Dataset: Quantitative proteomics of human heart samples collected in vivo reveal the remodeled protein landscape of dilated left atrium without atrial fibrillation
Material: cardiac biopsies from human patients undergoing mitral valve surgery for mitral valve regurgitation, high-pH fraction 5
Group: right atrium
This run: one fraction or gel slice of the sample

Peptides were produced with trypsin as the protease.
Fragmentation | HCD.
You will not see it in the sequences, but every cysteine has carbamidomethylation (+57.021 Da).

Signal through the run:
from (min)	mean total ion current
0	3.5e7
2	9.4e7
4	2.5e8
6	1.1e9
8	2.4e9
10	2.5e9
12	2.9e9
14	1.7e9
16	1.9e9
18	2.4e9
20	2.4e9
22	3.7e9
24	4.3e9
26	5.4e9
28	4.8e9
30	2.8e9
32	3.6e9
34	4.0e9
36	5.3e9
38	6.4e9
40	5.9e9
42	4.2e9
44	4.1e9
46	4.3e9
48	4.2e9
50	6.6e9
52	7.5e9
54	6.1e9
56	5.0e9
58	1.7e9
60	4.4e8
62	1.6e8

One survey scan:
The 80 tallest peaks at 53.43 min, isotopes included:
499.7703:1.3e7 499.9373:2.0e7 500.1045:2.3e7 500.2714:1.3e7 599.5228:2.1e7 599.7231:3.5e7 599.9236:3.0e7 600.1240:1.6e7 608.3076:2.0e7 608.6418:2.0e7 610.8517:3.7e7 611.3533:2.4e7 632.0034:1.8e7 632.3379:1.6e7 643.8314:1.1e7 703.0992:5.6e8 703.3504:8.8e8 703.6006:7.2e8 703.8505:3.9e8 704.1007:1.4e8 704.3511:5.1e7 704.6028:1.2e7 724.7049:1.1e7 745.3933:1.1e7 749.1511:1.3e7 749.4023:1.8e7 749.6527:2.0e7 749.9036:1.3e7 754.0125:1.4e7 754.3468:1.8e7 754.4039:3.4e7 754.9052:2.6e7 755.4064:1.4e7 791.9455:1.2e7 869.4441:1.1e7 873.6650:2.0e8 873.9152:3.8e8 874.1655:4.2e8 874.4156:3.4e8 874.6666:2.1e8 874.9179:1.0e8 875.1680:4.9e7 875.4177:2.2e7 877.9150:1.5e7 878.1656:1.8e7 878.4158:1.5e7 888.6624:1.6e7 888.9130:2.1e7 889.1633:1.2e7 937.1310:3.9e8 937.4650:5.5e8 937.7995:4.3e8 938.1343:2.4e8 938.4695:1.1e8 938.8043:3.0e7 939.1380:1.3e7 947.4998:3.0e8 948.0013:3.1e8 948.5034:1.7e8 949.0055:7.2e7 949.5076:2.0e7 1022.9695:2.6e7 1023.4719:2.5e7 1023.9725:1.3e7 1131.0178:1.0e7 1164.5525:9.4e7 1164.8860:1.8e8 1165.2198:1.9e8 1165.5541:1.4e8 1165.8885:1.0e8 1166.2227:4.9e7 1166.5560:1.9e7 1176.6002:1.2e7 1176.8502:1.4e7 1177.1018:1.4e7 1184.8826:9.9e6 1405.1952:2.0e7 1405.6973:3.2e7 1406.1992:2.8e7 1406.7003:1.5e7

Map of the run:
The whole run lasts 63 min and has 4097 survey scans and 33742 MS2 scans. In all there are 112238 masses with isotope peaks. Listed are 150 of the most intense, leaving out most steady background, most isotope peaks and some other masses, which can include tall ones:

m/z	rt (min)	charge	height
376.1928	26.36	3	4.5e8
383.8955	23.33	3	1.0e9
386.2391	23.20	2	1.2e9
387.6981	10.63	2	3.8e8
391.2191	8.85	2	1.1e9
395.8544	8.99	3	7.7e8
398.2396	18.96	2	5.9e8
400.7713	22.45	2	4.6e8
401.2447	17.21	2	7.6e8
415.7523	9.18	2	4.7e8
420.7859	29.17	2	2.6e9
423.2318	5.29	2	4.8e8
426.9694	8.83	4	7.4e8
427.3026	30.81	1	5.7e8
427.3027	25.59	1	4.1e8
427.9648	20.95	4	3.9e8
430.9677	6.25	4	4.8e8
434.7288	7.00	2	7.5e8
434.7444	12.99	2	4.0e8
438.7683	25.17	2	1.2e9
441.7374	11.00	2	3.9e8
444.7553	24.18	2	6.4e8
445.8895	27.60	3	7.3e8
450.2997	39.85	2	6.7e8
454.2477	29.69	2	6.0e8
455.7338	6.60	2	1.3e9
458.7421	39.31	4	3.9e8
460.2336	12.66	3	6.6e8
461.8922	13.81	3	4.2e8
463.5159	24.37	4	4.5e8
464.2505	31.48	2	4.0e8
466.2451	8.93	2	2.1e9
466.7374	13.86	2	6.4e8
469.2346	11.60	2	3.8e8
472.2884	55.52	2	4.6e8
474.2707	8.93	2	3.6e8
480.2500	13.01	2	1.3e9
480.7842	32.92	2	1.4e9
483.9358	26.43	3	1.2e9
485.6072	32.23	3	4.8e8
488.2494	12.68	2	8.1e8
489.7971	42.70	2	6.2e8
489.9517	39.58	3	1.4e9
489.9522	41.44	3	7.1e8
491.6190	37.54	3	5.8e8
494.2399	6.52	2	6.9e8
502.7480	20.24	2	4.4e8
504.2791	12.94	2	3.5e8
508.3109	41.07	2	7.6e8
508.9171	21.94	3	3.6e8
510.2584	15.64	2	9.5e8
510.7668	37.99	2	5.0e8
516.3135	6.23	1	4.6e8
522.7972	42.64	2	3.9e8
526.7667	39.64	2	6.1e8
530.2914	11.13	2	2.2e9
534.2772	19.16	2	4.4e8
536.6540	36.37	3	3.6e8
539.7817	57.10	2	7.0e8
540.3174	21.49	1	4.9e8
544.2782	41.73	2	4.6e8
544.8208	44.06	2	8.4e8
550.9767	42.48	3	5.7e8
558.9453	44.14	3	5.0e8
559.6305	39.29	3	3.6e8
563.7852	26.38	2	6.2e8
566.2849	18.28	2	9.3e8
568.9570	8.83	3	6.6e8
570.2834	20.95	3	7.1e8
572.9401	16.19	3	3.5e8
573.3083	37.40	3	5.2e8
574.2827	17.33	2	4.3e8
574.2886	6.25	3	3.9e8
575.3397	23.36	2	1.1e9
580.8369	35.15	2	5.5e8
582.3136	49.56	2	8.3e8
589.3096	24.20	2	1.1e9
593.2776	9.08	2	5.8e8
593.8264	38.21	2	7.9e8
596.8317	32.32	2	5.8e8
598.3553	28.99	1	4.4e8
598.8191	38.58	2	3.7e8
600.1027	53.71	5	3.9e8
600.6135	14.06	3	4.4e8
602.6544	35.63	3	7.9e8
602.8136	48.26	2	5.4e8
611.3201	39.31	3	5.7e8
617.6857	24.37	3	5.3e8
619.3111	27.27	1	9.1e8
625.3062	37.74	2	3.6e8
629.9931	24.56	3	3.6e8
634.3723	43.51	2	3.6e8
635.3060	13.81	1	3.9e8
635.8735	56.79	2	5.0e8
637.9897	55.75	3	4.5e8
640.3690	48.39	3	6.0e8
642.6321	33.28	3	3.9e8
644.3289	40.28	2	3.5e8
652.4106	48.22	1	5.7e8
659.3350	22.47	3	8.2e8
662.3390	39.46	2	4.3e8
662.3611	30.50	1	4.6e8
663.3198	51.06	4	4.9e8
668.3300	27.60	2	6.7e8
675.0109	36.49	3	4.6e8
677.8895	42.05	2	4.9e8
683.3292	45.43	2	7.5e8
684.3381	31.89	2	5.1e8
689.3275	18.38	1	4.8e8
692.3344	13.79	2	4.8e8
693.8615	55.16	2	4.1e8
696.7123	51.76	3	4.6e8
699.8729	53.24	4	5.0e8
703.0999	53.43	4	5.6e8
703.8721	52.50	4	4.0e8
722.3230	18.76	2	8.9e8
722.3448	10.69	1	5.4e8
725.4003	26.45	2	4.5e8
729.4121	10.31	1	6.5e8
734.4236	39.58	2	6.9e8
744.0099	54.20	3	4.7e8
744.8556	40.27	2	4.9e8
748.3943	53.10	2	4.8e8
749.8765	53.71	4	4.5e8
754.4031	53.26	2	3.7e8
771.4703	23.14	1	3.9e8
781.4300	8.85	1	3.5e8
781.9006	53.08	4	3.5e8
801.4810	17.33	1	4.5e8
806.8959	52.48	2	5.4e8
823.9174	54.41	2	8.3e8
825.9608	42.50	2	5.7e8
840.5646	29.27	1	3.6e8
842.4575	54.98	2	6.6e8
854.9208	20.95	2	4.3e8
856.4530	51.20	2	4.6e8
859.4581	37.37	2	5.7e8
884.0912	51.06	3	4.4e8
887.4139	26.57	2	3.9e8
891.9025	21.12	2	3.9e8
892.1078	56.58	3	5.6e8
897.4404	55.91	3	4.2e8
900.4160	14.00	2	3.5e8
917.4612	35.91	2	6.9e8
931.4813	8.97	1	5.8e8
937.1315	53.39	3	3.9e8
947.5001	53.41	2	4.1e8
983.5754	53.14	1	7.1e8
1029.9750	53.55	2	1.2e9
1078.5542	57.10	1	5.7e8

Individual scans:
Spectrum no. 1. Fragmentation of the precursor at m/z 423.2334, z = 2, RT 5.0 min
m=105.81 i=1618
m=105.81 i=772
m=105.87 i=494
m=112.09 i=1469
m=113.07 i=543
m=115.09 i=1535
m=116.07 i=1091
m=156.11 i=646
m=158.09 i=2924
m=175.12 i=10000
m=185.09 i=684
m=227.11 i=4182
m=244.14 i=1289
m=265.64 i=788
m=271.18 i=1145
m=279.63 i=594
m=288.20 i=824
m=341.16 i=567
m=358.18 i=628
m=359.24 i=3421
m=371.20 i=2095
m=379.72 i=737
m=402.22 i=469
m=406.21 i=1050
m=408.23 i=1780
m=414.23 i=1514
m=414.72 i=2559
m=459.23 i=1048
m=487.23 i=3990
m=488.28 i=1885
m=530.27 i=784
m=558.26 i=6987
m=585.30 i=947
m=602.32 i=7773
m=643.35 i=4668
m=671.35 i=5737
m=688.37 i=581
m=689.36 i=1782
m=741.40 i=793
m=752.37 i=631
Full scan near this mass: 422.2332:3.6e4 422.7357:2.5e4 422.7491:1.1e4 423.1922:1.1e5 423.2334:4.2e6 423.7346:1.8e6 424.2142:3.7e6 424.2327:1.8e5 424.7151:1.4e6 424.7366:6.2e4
Suggested sequence: SRNEAIR (toss-up) or SRNEALR (toss-up)
Mass alone cannot separate the I and L versions.
Protein: Myosin-7 (MYH7, P12883) (or a close relative)
Fragment annotation for the leading candidate: {"112.09": "imm. R-NH3", "158.09": "y1-NH3+", "175.12": "y1+", "227.11": "b2-NH3+", "244.14": "b2+", "271.18": "y2-NH3+", "279.63": "b5++", "288.20": "y2+", "341.16": "b3-NH3+", "358.18": "b3+", "359.24": "y3+", "371.20": "y6-NH3++", "379.72": "y6++", "414.23": "p-H2O++", "414.72": "p-NH3++", "459.23": "a4+", "487.23": "b4+", "488.28": "y4+", "530.27": "a5+", "558.26": "b5+", "585.30": "y5-NH3+", "602.32": "y5+", "643.35": "a6+", "671.35": "b6+", "741.40": "y6-NH3+"}

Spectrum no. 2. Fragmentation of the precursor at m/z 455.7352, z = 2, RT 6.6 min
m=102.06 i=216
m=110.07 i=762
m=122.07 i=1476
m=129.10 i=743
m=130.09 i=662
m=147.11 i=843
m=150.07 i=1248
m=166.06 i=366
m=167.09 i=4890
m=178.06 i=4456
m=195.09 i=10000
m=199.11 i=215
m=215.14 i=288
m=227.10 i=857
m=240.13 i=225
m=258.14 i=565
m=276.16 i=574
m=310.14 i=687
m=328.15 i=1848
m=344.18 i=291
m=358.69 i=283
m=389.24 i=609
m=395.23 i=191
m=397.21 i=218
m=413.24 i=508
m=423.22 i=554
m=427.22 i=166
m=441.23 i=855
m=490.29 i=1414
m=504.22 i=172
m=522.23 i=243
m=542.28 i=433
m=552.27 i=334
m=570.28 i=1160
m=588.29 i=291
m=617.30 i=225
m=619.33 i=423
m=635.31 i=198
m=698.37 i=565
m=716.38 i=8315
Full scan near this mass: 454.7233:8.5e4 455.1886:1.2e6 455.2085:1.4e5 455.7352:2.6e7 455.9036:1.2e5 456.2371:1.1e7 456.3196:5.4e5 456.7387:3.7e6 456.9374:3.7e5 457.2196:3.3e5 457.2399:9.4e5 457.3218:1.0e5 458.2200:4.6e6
Suggested sequence: GHPETLEK (near certain)
Protein: Myoglobin (MB, P02144)
Fragment annotation: {"102.06": "imm. E", "110.07": "imm. H", "129.10": "y1-H2O+", "130.09": "y1-NH3+", "147.11": "y1+", "167.09": "a2+", "195.09": "b2+", "199.11": "int(PE-CO)", "215.14": "int(TL)", "227.10": "int(PE)", "258.14": "y2-H2O+", "276.16": "y2+", "310.14": "int(PET-H2O)", "328.15": "int(PET)", "344.18": "int(ETL)", "358.69": "y6++", "389.24": "y3+", "427.22": "y7++", "441.23": "int(PETL)", "490.29": "y4+", "504.22": "b5-H2O+", "522.23": "b5+", "570.28": "int(PETLE)", "617.30": "b6-H2O+", "619.33": "y5+", "635.31": "b6+", "698.37": "y6-H2O+", "716.38": "y6+"}

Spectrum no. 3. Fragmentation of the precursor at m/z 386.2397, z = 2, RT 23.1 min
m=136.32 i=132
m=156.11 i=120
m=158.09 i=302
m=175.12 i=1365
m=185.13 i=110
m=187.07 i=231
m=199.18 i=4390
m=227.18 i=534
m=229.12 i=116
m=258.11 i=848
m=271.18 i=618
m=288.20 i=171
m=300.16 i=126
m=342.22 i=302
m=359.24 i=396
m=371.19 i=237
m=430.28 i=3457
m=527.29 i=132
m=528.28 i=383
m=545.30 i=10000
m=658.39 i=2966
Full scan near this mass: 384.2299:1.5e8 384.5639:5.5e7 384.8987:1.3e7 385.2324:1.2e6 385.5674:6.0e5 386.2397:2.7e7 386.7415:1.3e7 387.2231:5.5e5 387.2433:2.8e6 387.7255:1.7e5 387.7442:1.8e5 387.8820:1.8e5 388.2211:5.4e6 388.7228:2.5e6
Suggested sequence: IIDAALR (near certain)
Protein: Cytochrome c oxidase subunit 5A, mitochondrial (COX5A, P20674)
Fragment annotation: {"158.09": "y1-NH3+", "175.12": "y1+", "185.13": "int(AL)", "187.07": "int(DA)", "199.18": "a2+", "227.18": "b2+", "229.12": "int(ID)", "258.11": "int(DAA)", "271.18": "y2-NH3+", "288.20": "y2+", "300.16": "int(IDA)", "342.22": "y3-NH3+", "359.24": "y3+", "371.19": "int(IDAA)", "430.28": "y4+", "527.29": "y5-H2O+", "528.28": "y5-NH3+", "545.30": "y5+", "658.39": "y6+"}

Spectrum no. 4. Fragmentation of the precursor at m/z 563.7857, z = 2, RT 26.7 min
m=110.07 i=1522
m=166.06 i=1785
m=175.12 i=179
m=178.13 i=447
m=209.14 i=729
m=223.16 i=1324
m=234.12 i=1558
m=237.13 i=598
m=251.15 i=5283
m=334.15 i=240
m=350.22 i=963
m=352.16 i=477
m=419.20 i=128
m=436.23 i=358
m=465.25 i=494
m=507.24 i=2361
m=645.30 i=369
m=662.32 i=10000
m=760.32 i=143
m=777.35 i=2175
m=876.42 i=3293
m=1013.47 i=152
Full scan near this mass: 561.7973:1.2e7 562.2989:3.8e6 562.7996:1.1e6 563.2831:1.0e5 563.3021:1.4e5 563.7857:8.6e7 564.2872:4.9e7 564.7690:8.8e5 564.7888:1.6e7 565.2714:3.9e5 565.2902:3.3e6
Suggested sequence: LHVDPENFR (near certain)
Protein: Hemoglobin subunit beta (HBB, P68871) (or a close relative)
Fragment annotation: {"110.07": "imm. H", "175.12": "y1+", "209.14": "int(HV-CO)", "223.16": "a2+", "237.13": "int(HV)", "251.15": "b2+", "350.22": "b3+", "352.16": "int(HVD)", "419.20": "y3-NH3+", "436.23": "y3+", "465.25": "b4+", "507.24": "y8++", "645.30": "y5-NH3+", "662.32": "y5+", "760.32": "y6-NH3+", "777.35": "y6+", "876.42": "y7+", "1013.47": "y8+"}

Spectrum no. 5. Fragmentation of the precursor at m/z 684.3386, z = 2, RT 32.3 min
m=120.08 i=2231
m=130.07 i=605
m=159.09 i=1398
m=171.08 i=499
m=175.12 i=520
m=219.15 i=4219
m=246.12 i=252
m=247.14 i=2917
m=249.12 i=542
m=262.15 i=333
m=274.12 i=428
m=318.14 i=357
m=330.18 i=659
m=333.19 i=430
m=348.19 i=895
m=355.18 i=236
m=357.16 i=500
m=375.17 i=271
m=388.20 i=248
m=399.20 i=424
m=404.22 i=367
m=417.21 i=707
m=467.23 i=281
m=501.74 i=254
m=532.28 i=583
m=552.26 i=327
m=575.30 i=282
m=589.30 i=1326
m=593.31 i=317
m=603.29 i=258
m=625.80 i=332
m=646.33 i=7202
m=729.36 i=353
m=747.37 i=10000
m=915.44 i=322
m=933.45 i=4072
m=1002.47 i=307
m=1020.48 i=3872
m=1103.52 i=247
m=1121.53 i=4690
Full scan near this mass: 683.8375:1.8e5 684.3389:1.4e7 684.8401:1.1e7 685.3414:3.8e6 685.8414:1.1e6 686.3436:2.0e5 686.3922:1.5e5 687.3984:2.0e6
Suggested sequence: VFTSWTGGGAAASR (near certain)
Protein: Protease 1 (P15636, Achromobacter lyticus), a common contaminant
Fragment annotation: {"120.08": "imm. F", "159.09": "imm. W", "175.12": "y1+", "219.15": "a2+", "246.12": "int(SW-CO)", "247.14": "b2+", "249.12": "int(FT)", "262.15": "y2+", "274.12": "int(SW)", "330.18": "b3-H2O+", "333.19": "y3+", "348.19": "b3+", "357.16": "int(TSW-H2O)", "375.17": "int(TSW)", "404.22": "y4+", "417.21": "b4-H2O+", "467.23": "y10++", "501.74": "y11-H2O++", "532.28": "y6+", "552.26": "y12-H2O++", "589.30": "y7+", "603.29": "b5-H2O+", "625.80": "y13-H2O++", "646.33": "y8+", "729.36": "y9-H2O+", "747.37": "y9+", "915.44": "y10-H2O+", "933.45": "y10+", "1002.47": "y11-H2O+", "1020.48": "y11+", "1103.52": "y12-H2O+", "1121.53": "y12+"}

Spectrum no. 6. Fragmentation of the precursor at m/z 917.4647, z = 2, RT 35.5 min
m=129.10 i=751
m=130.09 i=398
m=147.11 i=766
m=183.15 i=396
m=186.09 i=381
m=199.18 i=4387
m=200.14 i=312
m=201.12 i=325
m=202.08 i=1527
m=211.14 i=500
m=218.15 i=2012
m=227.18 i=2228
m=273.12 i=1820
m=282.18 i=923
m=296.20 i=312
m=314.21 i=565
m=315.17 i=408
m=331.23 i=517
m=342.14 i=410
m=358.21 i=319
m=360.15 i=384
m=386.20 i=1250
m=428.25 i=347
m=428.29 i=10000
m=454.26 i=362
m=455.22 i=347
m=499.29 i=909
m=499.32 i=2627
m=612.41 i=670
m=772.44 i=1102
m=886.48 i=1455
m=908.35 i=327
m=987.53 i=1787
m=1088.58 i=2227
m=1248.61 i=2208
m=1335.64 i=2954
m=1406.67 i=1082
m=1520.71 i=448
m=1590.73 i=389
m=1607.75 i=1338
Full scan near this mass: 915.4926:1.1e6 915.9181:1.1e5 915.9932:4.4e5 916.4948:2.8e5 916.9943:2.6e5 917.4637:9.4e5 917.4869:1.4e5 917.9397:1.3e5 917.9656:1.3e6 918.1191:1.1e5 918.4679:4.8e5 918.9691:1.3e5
Suggested sequence: IISNASCTTNCLAPLAK (near certain)
Protein: Glyceraldehyde-3-phosphate dehydrogenase (GAPDH, P04406)
Fragment annotation: {"129.10": "y1-H2O+", "130.09": "y1-NH3+", "147.11": "y1+", "183.15": "int(PL-CO)", "186.09": "int(NA)", "199.18": "a2+", "200.14": "y2-H2O+", "201.12": "y2-NH3+", "202.08": "int(SN)", "211.14": "int(PL)", "218.15": "y2+", "227.18": "b2+", "273.12": "int(SNA)", "282.18": "int(LAP)", "296.20": "b3-H2O+", "314.21": "b3+", "315.17": "int(ISN)", "331.23": "y3+", "360.15": "int(SNAS)", "386.20": "int(ISNA)", "428.25": "b4+", "428.29": "y4+", "499.29": "b5+", "499.32": "y5+", "612.41": "y6+", "772.44": "y7+", "886.48": "y8+", "987.53": "y9+", "1088.58": "y10+", "1248.61": "y11+", "1335.64": "y12+", "1406.67": "y13+", "1520.71": "y14+", "1590.73": "y15-NH3+", "1607.75": "y15+"}

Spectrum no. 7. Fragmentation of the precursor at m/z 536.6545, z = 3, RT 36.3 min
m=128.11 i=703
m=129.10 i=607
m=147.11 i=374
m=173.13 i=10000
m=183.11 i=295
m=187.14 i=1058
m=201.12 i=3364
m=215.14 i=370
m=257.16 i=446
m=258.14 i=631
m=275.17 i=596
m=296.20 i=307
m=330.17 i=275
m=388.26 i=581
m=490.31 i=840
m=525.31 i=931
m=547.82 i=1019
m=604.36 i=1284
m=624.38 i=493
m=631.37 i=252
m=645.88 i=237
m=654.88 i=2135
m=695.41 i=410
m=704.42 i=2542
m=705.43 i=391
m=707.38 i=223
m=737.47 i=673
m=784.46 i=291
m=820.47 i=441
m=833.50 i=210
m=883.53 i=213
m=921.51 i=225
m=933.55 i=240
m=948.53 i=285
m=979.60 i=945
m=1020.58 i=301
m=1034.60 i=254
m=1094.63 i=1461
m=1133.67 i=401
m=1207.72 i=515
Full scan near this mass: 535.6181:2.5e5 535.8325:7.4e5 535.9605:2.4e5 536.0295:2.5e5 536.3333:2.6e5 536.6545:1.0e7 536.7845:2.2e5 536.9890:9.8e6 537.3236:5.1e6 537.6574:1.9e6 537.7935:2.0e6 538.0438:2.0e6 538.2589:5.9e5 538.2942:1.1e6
Suggested sequence: SIVTLDGGKLVHLQK (near certain)
Protein: Fatty acid-binding protein, heart (FABP3, P05413)
Fragment annotation: {"129.10": "y1-H2O+", "147.11": "y1+", "173.13": "a2+", "183.11": "b2-H2O+", "187.14": "int(TL-CO)", "201.12": "b2+", "215.14": "int(TL)", "257.16": "y2-H2O+", "258.14": "y2-NH3+", "275.17": "y2+", "330.17": "int(TLD)", "388.26": "y3+", "490.31": "y9++", "525.31": "y4+", "547.82": "y10++", "604.36": "y11++", "624.38": "y5+", "645.88": "y12-H2O++", "654.88": "y12++", "695.41": "y13-H2O++", "704.42": "y13++", "737.47": "y6+", "979.60": "y9+", "1094.63": "y10+", "1207.72": "y11+"}

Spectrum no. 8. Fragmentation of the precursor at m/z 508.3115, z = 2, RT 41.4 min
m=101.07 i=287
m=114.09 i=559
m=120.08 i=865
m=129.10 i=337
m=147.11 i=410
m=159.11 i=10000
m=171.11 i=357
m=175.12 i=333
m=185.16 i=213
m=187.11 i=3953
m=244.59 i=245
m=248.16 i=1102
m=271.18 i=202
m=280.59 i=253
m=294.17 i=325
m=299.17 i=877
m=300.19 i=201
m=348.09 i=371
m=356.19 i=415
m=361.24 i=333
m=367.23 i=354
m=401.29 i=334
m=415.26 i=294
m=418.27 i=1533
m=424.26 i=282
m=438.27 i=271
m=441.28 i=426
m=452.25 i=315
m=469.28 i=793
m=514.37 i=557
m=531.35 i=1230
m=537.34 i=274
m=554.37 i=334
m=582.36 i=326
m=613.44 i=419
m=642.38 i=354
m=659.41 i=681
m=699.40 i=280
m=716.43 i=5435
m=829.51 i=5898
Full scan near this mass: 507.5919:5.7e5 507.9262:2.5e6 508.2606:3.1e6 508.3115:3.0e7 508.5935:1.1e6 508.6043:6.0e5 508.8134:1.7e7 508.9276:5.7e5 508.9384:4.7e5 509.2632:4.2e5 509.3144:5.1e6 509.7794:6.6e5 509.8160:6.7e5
Suggested sequence: SVLGQLGITK (near certain)
Protein: Alpha-1-antitrypsin (SERPINA1, P01009)
Fragment annotation: {"101.07": "imm. Q", "129.10": "y1-H2O+", "147.11": "y1+", "159.11": "a2+", "171.11": "int(LG)", "187.11": "b2+", "248.16": "y2+", "299.17": "int(LGQ)", "300.19": "b3+", "356.19": "int(GQLG)", "361.24": "y3+", "415.26": "y8++", "418.27": "y4+", "531.35": "y5+", "642.38": "y6-NH3+", "659.41": "y6+", "699.40": "y7-NH3+", "716.43": "y7+", "829.51": "y8+"}

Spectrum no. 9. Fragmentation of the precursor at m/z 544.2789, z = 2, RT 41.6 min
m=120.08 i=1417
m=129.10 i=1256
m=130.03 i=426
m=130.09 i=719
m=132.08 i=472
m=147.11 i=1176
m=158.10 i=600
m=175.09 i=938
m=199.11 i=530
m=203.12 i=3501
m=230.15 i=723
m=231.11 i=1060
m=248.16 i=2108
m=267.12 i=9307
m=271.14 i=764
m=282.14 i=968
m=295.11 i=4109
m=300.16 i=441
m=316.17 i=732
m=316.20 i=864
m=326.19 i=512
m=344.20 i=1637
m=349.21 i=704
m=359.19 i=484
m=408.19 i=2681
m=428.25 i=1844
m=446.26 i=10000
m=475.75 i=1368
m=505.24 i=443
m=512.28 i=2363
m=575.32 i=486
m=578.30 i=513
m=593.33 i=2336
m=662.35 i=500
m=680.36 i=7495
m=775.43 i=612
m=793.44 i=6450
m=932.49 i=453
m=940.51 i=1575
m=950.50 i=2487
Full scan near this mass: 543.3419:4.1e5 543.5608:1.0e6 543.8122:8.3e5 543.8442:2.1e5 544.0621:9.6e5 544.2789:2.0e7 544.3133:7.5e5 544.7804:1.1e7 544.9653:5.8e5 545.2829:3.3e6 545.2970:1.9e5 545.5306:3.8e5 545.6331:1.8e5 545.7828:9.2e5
Suggested sequence: M[Oxidation]FLSFPTTK (near certain)
Protein: Hemoglobin subunit alpha (HBA1, P69905) (or a close relative)
Fragment annotation: {"120.08": "imm. F", "129.10": "y1-H2O+", "130.09": "y1-NH3+", "147.11": "y1+", "199.11": "int(PT)", "230.15": "y2-H2O+", "231.11": "b2-CH4SO+", "248.16": "y2+", "267.12": "a2+", "282.14": "int(PTT-H2O)", "295.11": "b2+", "300.16": "int(PTT)", "344.20": "b3-CH4SO+", "349.21": "y3+", "408.19": "b3+", "428.25": "y4-H2O+", "446.26": "y4+", "512.28": "p-CH4SO++", "575.32": "y5-H2O+", "578.30": "b5-CH4SO+", "593.33": "y5+", "662.35": "y6-H2O+", "680.36": "y6+", "775.43": "y7-H2O+", "793.44": "y7+", "940.51": "y8+"}

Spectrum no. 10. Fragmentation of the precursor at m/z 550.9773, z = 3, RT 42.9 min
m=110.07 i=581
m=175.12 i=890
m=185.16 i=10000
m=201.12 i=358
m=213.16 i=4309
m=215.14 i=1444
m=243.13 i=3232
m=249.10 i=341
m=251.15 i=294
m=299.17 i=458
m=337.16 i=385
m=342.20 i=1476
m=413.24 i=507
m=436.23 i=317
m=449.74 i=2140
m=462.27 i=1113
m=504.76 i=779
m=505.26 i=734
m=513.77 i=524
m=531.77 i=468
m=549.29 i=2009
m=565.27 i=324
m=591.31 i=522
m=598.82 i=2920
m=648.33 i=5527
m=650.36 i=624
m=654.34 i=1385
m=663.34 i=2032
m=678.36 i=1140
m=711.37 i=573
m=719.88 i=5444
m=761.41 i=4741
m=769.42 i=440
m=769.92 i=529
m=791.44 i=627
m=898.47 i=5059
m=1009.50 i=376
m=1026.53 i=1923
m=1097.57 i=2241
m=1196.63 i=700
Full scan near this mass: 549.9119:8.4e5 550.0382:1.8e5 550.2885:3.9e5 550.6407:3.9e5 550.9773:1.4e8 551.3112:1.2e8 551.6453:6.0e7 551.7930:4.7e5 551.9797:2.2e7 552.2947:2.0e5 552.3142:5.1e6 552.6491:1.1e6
Suggested sequence: LVLEVAQHLGESTVR (near certain)
Protein: ATP synthase F(1) complex subunit beta, mitochondrial (ATP5F1B, P06576)
Fragment annotation: {"110.07": "imm. H", "175.12": "y1+", "185.16": "a2+", "201.12": "int(TV)", "213.16": "b2+", "215.14": "int(LE-CO)", "243.13": "int(LE)", "251.15": "int(HL)", "299.17": "int(VAQ)", "337.16": "int(AQH)", "342.20": "int(VLE)", "413.24": "int(LEVA)", "436.23": "int(VAQH)", "449.74": "y8++", "462.27": "y4+", "504.76": "y9-H2O++", "505.26": "y9-NH3++", "513.77": "y9++", "549.29": "y10++", "591.31": "y5+", "598.82": "y11++", "648.33": "y6+", "654.34": "y12-H2O++", "663.34": "y12++", "711.37": "y13-NH3++", "719.88": "y13++", "761.41": "y7+", "769.42": "y14++", "769.92": "y14++ 13C", "898.47": "y8+", "1009.50": "y9-NH3+", "1026.53": "y9+", "1097.57": "y10+", "1196.63": "y11+"}

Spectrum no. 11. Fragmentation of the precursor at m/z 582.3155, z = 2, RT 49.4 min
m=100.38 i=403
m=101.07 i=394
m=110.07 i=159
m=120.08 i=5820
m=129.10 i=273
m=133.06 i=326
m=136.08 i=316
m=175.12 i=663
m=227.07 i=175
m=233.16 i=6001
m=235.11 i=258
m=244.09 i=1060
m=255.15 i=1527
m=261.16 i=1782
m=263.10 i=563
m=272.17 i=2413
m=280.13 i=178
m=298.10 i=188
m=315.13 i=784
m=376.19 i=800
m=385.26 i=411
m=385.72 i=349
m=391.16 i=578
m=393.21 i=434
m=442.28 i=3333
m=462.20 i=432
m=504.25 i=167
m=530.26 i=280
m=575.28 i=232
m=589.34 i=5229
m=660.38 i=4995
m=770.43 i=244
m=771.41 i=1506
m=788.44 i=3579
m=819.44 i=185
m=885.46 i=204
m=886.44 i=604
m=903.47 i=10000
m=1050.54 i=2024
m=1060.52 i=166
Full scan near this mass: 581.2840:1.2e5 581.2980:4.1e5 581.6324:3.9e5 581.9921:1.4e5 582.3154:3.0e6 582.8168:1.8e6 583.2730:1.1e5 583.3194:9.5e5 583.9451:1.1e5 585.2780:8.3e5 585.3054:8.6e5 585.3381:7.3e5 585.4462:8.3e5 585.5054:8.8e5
Suggested sequence: LFDQAFGLPR (near certain)
Protein: Heat shock protein beta-1 (HSPB1, P04792)
Fragment annotation: {"101.07": "imm. Q", "120.08": "imm. F", "175.12": "y1+", "233.16": "a2+", "235.11": "int(FD-CO)", "244.09": "int(DQ)", "255.15": "y2-NH3+", "261.16": "b2+", "263.10": "int(FD)", "272.17": "y2+", "315.13": "int(DQA)", "376.19": "b3+", "385.26": "y3+", "391.16": "int(FDQ)", "442.28": "y4+", "462.20": "int(FDQA)", "504.25": "b4+", "575.28": "b5+", "589.34": "y5+", "660.38": "y6+", "771.41": "y7-NH3+", "788.44": "y7+", "885.46": "y8-H2O+", "886.44": "y8-NH3+", "903.47": "y8+", "1050.54": "y9+"}

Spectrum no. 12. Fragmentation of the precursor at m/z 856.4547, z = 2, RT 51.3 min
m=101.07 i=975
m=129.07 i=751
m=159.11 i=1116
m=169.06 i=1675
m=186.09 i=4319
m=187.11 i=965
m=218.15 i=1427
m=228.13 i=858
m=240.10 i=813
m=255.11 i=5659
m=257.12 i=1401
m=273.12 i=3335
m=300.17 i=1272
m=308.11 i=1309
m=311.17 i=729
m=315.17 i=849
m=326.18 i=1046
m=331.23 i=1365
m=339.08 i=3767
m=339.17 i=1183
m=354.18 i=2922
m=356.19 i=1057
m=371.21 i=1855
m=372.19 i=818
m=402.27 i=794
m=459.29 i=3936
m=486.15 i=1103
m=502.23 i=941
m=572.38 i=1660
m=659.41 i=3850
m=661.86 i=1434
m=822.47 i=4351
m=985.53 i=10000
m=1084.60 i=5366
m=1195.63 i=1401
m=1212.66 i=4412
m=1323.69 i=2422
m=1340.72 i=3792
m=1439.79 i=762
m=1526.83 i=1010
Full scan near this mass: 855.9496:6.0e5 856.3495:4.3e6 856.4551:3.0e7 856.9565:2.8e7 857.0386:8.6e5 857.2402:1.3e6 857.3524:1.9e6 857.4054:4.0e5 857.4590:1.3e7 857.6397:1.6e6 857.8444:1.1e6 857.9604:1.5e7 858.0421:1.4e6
Suggested sequence: GQSVQQVYYSIGALAK (near certain)
Protein: Myosin-6 (MYH6, P13533)
Fragment annotation: {"101.07": "imm. Q", "129.07": "int(GA)", "159.11": "int(SV-CO)", "169.06": "b2-NH3+", "186.09": "b2+", "187.11": "int(SV)", "218.15": "y2+", "228.13": "int(VQ)", "255.11": "b3-H2O+", "257.12": "int(QQ)", "273.12": "b3+", "315.17": "int(QSV)", "331.23": "y3+", "354.18": "b4-H2O+", "356.19": "int(VQQ)", "372.19": "b4+", "402.27": "y4+", "459.29": "y5+", "572.38": "y6+", "659.41": "y7+", "661.86": "y12-H2O++", "822.47": "y8+", "985.53": "y9+", "1084.60": "y10+", "1195.63": "y11-NH3+", "1212.66": "y11+", "1323.69": "y12-NH3+", "1340.72": "y12+", "1439.79": "y13+", "1526.83": "y14+"}

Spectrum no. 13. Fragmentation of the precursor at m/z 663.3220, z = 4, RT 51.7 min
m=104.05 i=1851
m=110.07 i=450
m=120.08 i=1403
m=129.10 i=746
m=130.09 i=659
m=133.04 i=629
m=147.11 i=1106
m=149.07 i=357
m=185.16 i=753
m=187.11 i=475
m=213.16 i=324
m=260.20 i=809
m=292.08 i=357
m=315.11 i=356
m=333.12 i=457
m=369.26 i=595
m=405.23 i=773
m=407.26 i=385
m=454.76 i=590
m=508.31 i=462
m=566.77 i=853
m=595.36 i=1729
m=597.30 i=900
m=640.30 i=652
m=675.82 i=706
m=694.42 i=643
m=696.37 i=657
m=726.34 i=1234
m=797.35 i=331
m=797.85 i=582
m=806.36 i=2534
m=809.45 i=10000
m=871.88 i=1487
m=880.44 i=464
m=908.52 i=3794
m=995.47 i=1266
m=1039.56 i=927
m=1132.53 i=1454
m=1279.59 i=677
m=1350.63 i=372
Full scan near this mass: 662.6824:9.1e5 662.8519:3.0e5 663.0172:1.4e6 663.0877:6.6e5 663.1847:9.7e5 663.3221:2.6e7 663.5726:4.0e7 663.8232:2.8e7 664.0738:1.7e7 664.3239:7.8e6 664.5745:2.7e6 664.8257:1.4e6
Suggested sequence: LVRPEVDVMCTAFHDNEETFLK (near certain)
Protein: Albumin (ALB, P02768)
Fragment annotation: {"104.05": "imm. M", "110.07": "imm. H", "120.08": "imm. F", "129.10": "y1-H2O+", "130.09": "y1-NH3+", "133.04": "imm. C(cam)", "147.11": "y1+", "185.16": "a2+", "213.16": "b2+", "260.20": "y2+", "292.08": "int(MC)", "315.11": "int(CTA-H2O)", "333.12": "int(CTA)", "369.26": "b3+", "405.23": "b7++", "407.26": "y3+", "454.76": "b8++", "508.31": "y4+", "566.77": "y9++", "595.36": "b5+", "640.30": "y10++", "675.82": "y11++", "694.42": "b6+", "726.34": "y12++", "797.35": "y13-H2O++", "797.85": "y13-NH3++", "806.36": "y13++", "809.45": "b7+", "871.88": "y14++", "880.44": "y7+", "908.52": "b8+", "995.47": "y8+", "1039.56": "b9+", "1132.53": "y9+", "1279.59": "y10+", "1350.63": "y11+"}

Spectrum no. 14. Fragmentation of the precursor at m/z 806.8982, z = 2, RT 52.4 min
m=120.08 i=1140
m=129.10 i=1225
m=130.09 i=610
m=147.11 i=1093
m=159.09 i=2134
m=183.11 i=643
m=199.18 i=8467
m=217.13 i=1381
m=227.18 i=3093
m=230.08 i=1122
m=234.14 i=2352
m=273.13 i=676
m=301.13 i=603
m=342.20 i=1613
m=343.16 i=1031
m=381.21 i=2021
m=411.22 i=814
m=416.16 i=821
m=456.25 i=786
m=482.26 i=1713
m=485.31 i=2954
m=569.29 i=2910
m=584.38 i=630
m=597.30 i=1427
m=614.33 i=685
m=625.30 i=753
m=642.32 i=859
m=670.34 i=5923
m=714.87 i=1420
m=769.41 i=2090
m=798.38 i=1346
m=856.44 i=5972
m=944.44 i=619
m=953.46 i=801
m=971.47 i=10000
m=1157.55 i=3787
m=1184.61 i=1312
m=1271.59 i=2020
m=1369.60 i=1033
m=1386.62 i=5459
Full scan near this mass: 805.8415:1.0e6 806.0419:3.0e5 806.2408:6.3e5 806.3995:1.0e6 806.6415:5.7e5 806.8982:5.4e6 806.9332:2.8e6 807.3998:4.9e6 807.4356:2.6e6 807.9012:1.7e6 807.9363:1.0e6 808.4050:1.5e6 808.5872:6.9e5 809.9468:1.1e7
Suggested sequence: LLDNWDSVTSTFSK (near certain)
Protein: Apolipoprotein A-I (APOA1, P02647)
Fragment annotation: {"120.08": "imm. F", "129.10": "y1-H2O+", "130.09": "y1-NH3+", "147.11": "y1+", "159.09": "imm. W", "199.18": "a2+", "227.18": "b2+", "230.08": "int(DN)", "234.14": "y2+", "273.13": "int(NW-CO)", "301.13": "int(NW)", "342.20": "b3+", "343.16": "int(LDN)", "381.21": "y3+", "416.16": "int(DNW)", "456.25": "b4+", "482.26": "y4+", "569.29": "y5+", "614.33": "a5+", "625.30": "b5-NH3+", "642.32": "b5+", "670.34": "y6+", "769.41": "y7+", "798.38": "p-NH3++", "856.44": "y8+", "953.46": "y9-H2O+", "971.47": "y9+", "1157.55": "y10+", "1271.59": "y11+", "1369.60": "y12-NH3+", "1386.62": "y12+"}

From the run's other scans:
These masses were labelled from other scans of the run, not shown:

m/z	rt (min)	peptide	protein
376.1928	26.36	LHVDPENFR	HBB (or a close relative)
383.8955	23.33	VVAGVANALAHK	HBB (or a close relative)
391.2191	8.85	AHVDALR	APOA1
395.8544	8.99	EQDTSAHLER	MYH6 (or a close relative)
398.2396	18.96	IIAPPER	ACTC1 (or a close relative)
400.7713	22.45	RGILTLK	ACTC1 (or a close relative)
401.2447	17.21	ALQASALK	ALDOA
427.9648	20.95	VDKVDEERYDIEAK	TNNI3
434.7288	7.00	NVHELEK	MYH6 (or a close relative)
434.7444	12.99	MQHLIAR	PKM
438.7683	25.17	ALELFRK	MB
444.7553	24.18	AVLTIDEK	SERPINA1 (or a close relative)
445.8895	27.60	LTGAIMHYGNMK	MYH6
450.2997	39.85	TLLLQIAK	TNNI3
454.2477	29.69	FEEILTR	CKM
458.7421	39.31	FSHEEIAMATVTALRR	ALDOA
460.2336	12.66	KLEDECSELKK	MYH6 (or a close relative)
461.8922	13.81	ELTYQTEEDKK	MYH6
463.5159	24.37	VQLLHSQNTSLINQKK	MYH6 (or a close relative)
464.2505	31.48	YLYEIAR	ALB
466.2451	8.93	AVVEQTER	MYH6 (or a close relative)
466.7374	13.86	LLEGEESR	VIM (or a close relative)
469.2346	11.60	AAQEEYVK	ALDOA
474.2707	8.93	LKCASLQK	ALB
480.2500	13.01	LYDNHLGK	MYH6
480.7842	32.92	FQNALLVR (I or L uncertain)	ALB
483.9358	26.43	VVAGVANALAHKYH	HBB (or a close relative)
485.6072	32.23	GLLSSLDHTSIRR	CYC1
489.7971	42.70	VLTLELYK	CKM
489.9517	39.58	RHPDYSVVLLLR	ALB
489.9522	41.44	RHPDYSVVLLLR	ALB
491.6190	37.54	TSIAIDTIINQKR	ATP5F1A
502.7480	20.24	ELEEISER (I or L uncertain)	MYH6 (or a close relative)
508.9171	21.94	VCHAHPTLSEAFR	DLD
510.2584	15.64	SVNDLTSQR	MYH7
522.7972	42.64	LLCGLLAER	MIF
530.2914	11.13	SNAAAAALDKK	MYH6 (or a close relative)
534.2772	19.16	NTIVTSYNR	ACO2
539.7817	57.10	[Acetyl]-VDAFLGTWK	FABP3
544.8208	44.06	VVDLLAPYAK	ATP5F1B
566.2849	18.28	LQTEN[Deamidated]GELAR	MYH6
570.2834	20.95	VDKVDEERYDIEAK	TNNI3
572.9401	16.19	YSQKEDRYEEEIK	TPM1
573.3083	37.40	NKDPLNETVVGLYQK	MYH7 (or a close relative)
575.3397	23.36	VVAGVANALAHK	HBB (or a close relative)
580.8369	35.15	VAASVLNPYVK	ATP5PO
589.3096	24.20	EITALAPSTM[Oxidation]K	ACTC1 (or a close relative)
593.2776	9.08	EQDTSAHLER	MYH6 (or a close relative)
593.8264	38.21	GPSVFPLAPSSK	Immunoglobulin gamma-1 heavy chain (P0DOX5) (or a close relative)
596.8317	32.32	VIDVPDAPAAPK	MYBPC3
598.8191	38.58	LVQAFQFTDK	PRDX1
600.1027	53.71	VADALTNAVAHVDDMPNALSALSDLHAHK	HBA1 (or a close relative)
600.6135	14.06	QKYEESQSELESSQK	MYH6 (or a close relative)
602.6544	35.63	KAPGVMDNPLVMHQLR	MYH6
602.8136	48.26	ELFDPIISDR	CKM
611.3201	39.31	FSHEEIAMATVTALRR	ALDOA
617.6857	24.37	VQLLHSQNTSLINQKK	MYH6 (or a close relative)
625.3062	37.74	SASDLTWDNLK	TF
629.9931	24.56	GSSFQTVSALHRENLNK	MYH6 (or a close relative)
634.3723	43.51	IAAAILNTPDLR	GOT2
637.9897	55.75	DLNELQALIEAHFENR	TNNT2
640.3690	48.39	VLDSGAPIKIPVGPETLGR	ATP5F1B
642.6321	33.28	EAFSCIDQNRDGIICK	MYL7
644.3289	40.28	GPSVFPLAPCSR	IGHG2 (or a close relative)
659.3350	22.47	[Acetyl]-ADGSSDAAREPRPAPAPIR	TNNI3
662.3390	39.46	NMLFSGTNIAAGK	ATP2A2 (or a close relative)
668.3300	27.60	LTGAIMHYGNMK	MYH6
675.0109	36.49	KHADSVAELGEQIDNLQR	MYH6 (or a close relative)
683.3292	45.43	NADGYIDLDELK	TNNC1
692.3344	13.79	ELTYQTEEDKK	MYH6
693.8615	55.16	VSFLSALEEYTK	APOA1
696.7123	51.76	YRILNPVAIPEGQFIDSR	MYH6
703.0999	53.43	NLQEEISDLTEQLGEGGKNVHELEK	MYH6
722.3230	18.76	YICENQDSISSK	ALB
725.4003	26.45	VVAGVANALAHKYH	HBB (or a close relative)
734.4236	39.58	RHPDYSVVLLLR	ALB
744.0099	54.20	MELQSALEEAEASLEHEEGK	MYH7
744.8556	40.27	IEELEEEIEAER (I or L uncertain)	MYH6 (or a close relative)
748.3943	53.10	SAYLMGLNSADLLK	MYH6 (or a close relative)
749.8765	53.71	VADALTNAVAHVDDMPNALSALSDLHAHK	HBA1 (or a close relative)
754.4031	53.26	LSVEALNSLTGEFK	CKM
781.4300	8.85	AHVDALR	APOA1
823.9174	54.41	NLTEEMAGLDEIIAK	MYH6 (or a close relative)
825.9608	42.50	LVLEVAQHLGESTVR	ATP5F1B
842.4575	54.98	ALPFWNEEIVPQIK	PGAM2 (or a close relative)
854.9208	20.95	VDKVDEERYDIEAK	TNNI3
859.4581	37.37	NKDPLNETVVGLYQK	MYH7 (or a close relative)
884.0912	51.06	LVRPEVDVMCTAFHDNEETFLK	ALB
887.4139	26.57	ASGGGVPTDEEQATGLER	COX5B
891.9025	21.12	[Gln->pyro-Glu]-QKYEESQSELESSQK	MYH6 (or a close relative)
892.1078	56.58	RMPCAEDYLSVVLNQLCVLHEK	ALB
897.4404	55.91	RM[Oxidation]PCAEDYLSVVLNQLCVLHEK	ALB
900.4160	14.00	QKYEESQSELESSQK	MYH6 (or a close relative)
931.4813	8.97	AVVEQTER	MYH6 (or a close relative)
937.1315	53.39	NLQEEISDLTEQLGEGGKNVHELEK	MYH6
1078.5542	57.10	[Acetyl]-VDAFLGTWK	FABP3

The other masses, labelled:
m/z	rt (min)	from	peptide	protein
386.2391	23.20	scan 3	IIDAALR	COX5A
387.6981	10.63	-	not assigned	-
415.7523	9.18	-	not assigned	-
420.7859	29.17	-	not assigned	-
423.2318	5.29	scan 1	SRNEAIR (I or L uncertain)	MYH7 (or a close relative)
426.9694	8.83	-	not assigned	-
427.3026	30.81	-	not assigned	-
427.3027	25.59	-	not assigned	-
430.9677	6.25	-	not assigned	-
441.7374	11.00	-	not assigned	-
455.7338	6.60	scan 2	GHPETLEK	MB
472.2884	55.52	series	probably an ethoxylated polymer, one of a series with steps of C2H4O	-
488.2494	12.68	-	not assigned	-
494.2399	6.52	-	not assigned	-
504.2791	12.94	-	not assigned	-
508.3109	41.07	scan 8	SVLGQLGITK	SERPINA1
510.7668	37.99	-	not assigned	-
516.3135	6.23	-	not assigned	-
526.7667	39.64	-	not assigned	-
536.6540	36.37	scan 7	SIVTLDGGKLVHLQK	FABP3
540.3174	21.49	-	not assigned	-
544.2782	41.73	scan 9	M[Oxidation]FLSFPTTK	HBA1 (or a close relative)
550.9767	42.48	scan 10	LVLEVAQHLGESTVR	ATP5F1B
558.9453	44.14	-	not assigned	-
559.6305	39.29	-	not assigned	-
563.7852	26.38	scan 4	LHVDPENFR	HBB (or a close relative)
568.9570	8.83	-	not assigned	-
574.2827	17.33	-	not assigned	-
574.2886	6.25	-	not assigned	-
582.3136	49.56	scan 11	LFDQAFGLPR	HSPB1
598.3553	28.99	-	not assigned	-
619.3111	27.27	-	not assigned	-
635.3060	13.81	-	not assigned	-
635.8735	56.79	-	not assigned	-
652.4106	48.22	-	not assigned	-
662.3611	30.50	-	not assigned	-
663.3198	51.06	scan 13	LVRPEVDVMCTAFHDNEETFLK	ALB
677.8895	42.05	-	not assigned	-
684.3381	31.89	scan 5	VFTSWTGGGAAASR	Protease 1 (P15636) of Achromobacter lyticus, a contaminant
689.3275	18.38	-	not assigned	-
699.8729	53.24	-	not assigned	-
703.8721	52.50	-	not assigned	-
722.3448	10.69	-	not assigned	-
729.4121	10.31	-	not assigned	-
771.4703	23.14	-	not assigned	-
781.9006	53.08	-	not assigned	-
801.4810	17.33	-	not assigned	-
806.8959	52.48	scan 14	LLDNWDSVTSTFSK	APOA1
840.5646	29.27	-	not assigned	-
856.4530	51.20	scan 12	GQSVQQVYYSIGALAK	MYH6
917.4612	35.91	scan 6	IISNASCTTNCLAPLAK	GAPDH
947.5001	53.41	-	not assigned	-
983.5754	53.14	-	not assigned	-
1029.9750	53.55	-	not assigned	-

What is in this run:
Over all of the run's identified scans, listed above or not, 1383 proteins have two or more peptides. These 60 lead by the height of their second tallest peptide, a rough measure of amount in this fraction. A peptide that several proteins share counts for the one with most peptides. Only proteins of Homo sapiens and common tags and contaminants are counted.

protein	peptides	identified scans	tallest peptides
Myosin-6 (MYH6, P13533)	177	752	2.2e9 2.1e9 1.3e9
Albumin (ALB, P02768)	90	476	1.4e9 1.4e9 1.3e9
Myoglobin (MB, P02144)	21	83	1.3e9 1.2e9 2.9e8
Hemoglobin subunit beta (HBB, P68871)	24	77	1.3e9 1.2e9 1.1e9
Actin, alpha cardiac muscle 1 (ACTC1, P68032) (or a close relative)	35	242	1.1e9 1.1e9 1.0e9
Troponin I, cardiac muscle (TNNI3, P19429)	20	60	8.2e8 7.1e8 6.7e8
Alpha-1-antitrypsin (SERPINA1, P01009)	14	39	7.6e8 6.4e8 1.2e8
ATP synthase F(1) complex subunit beta, mitochondrial (ATP5F1B, P06576)	22	106	8.4e8 6.0e8 5.7e8
Creatine kinase M-type (CKM, P06732)	24	71	6.2e8 6.0e8 5.4e8
Myosin-7 (MYH7, P12883)	49	123	9.5e8 5.7e8 4.8e8
Fructose-bisphosphate aldolase A (ALDOA, P04075)	21	102	7.6e8 5.7e8 3.8e8
ATP synthase peripheral stalk subunit OSCP, mitochondrial (ATP5PO, P48047)	12	26	5.9e8 5.5e8 5.2e7
Apolipoprotein A-I (APOA1, P02647)	18	37	1.1e9 5.4e8 4.1e8
Hemoglobin subunit alpha (HBA1, P69905)	14	49	9.1e8 4.6e8 3.9e8
Glyceraldehyde-3-phosphate dehydrogenase (GAPDH, P04406)	31	111	6.9e8 4.2e8 3.0e8
Fatty acid-binding protein, heart (FABP3, P05413)	16	37	7.0e8 3.6e8 8.3e7
Tropomyosin alpha-1 chain (TPM1, P09493)	40	89	8.3e8 3.5e8 2.4e8
Vimentin (VIM, P08670)	19	36	6.4e8 3.3e8 2.1e8
Myosin light chain 4 (MYL4, P12829)	15	89	1.5e9 3.1e8 2.8e8
Triosephosphate isomerase (TPI1, P60174)	17	39	3.4e8 3.1e8 2.2e8
Creatine kinase S-type, mitochondrial (CKMT2, P17540)	25	98	3.1e8 3.0e8 1.9e8
Aconitate hydratase, mitochondrial (ACO2, Q99798)	32	88	4.4e8 3.0e8 2.1e8
Serotransferrin (TF, P02787)	29	83	3.6e8 2.7e8 2.2e8
Citrate synthase, mitochondrial (CS, O75390)	15	26	3.1e8 2.5e8 2.0e8
Sarcoplasmic/endoplasmic reticulum calcium ATPase 2 (ATP2A2, P16615)	22	51	4.3e8 2.4e8 1.3e8
Phosphoglycerate kinase 1 (PGK1, P00558)	18	29	3.3e8 2.4e8 1.6e8
Immunoglobulin gamma-1 heavy chain (P0DOX5)	15	78	7.9e8 2.3e8 2.1e8
ADP/ATP translocase 1 (SLC25A4, P12235)	14	56	6.9e8 2.2e8 1.8e8
Trifunctional enzyme subunit beta, mitochondrial (HADHB, P55084)	23	47	3.1e8 2.2e8 1.2e8
Dihydrolipoyl dehydrogenase, mitochondrial (DLD, P09622)	17	42	3.6e8 2.2e8 1.2e8
Cytochrome c (CYCS, P99999)	10	19	3.1e8 2.2e8 1.3e8
ATP synthase F(1) complex subunit alpha, mitochondrial (ATP5F1A, P25705)	30	67	5.8e8 2.1e8 1.7e8
Pyruvate kinase PKM (PKM, P14618)	19	44	4.0e8 2.1e8 1.2e8
Isocitrate dehydrogenase [NADP], mitochondrial (IDH2, P48735)	13	29	2.6e8 2.1e8 1.4e8
Cytochrome c oxidase subunit 5A, mitochondrial (COX5A, P20674)	6	10	1.2e9 2.1e8 5.7e7
Aspartate aminotransferase, mitochondrial (GOT2, P00505)	21	57	3.6e8 2.0e8 1.3e8
Non-selective voltage-gated ion channel VDAC2 (VDAC2, P45880)	6	15	2.2e8 2.0e8 1.6e7
NAD(P) transhydrogenase, mitochondrial (NNT, Q13423)	29	66	1.9e8 1.9e8 1.2e8
Troponin T, cardiac muscle (TNNT2, P45379)	16	94	4.5e8 1.8e8 6.7e7
LIM domain-binding protein 3 (LDB3, O75112)	17	39	2.0e8 1.8e8 9.1e7
ATP synthase F(0) complex subunit e, mitochondrial (ATP5ME, P56385)	3	10	2.0e8 1.8e8 6.4e7
Myosin regulatory light chain 2, atrial isoform (MYL7, Q01449)	16	56	3.9e8 1.7e8 1.7e8
Non-selective voltage-gated ion channel VDAC1 (VDAC1, P21796)	12	30	2.2e8 1.7e8 6.1e7
Malate dehydrogenase, mitochondrial (MDH2, P40926)	15	24	2.3e8 1.7e8 1.7e8
2,4-dienoyl-CoA reductase [(3E)-enoyl-CoA-producing], mitochondrial (DECR1, Q16698)	12	24	2.7e8 1.7e8 2.3e7
ATP synthase F(1) complex subunit gamma, mitochondrial (ATP5F1C, P36542)	13	21	1.9e8 1.7e8 1.2e8
Glucose-6-phosphate isomerase (GPI, P06744)	16	31	1.9e8 1.6e8 1.5e8
Peroxiredoxin-1 (PRDX1, Q06830)	10	28	3.7e8 1.6e8 7.6e7
Calsequestrin-2 (CASQ2, O14958)	8	27	1.9e8 1.6e8 1.5e8
Tropomyosin beta chain (TPM2, P07951)	10	20	2.8e8 1.6e8 9.3e7
Electron transfer flavoprotein subunit alpha, mitochondrial (ETFA, P13804)	11	19	2.4e8 1.6e8 1.1e8
Apolipoprotein A-II (APOA2, P02652)	6	11	1.8e8 1.6e8 7.4e7
Heat shock 70 kDa protein 1A (HSPA1A, P0DMV8)	20	33	1.8e8 1.5e8 1.3e8
Haptoglobin (HP, P00738)	11	21	2.3e8 1.5e8 9.5e7
Hydroxyacyl-coenzyme A dehydrogenase, mitochondrial (HADH, Q16836)	13	27	2.1e8 1.4e8 1.3e8
Elongation factor 1-alpha 1 (EEF1A1, P68104) (or a close relative)	9	27	2.5e8 1.4e8 8.8e7
Cytochrome b-c1 complex subunit 2, mitochondrial (UQCRC2, P22695)	11	21	1.6e8 1.4e8 1.1e8
10 kDa heat shock protein, mitochondrial (HSPE1, P61604)	4	13	1.5e8 1.4e8 4.3e6
Superoxide dismutase [Mn], mitochondrial (SOD2, P04179)	10	23	1.6e8 1.3e8 3.9e7
Pyruvate dehydrogenase E1 component subunit beta, mitochondrial (PDHB, P11177)	12	22	3.0e8 1.3e8 2.0e7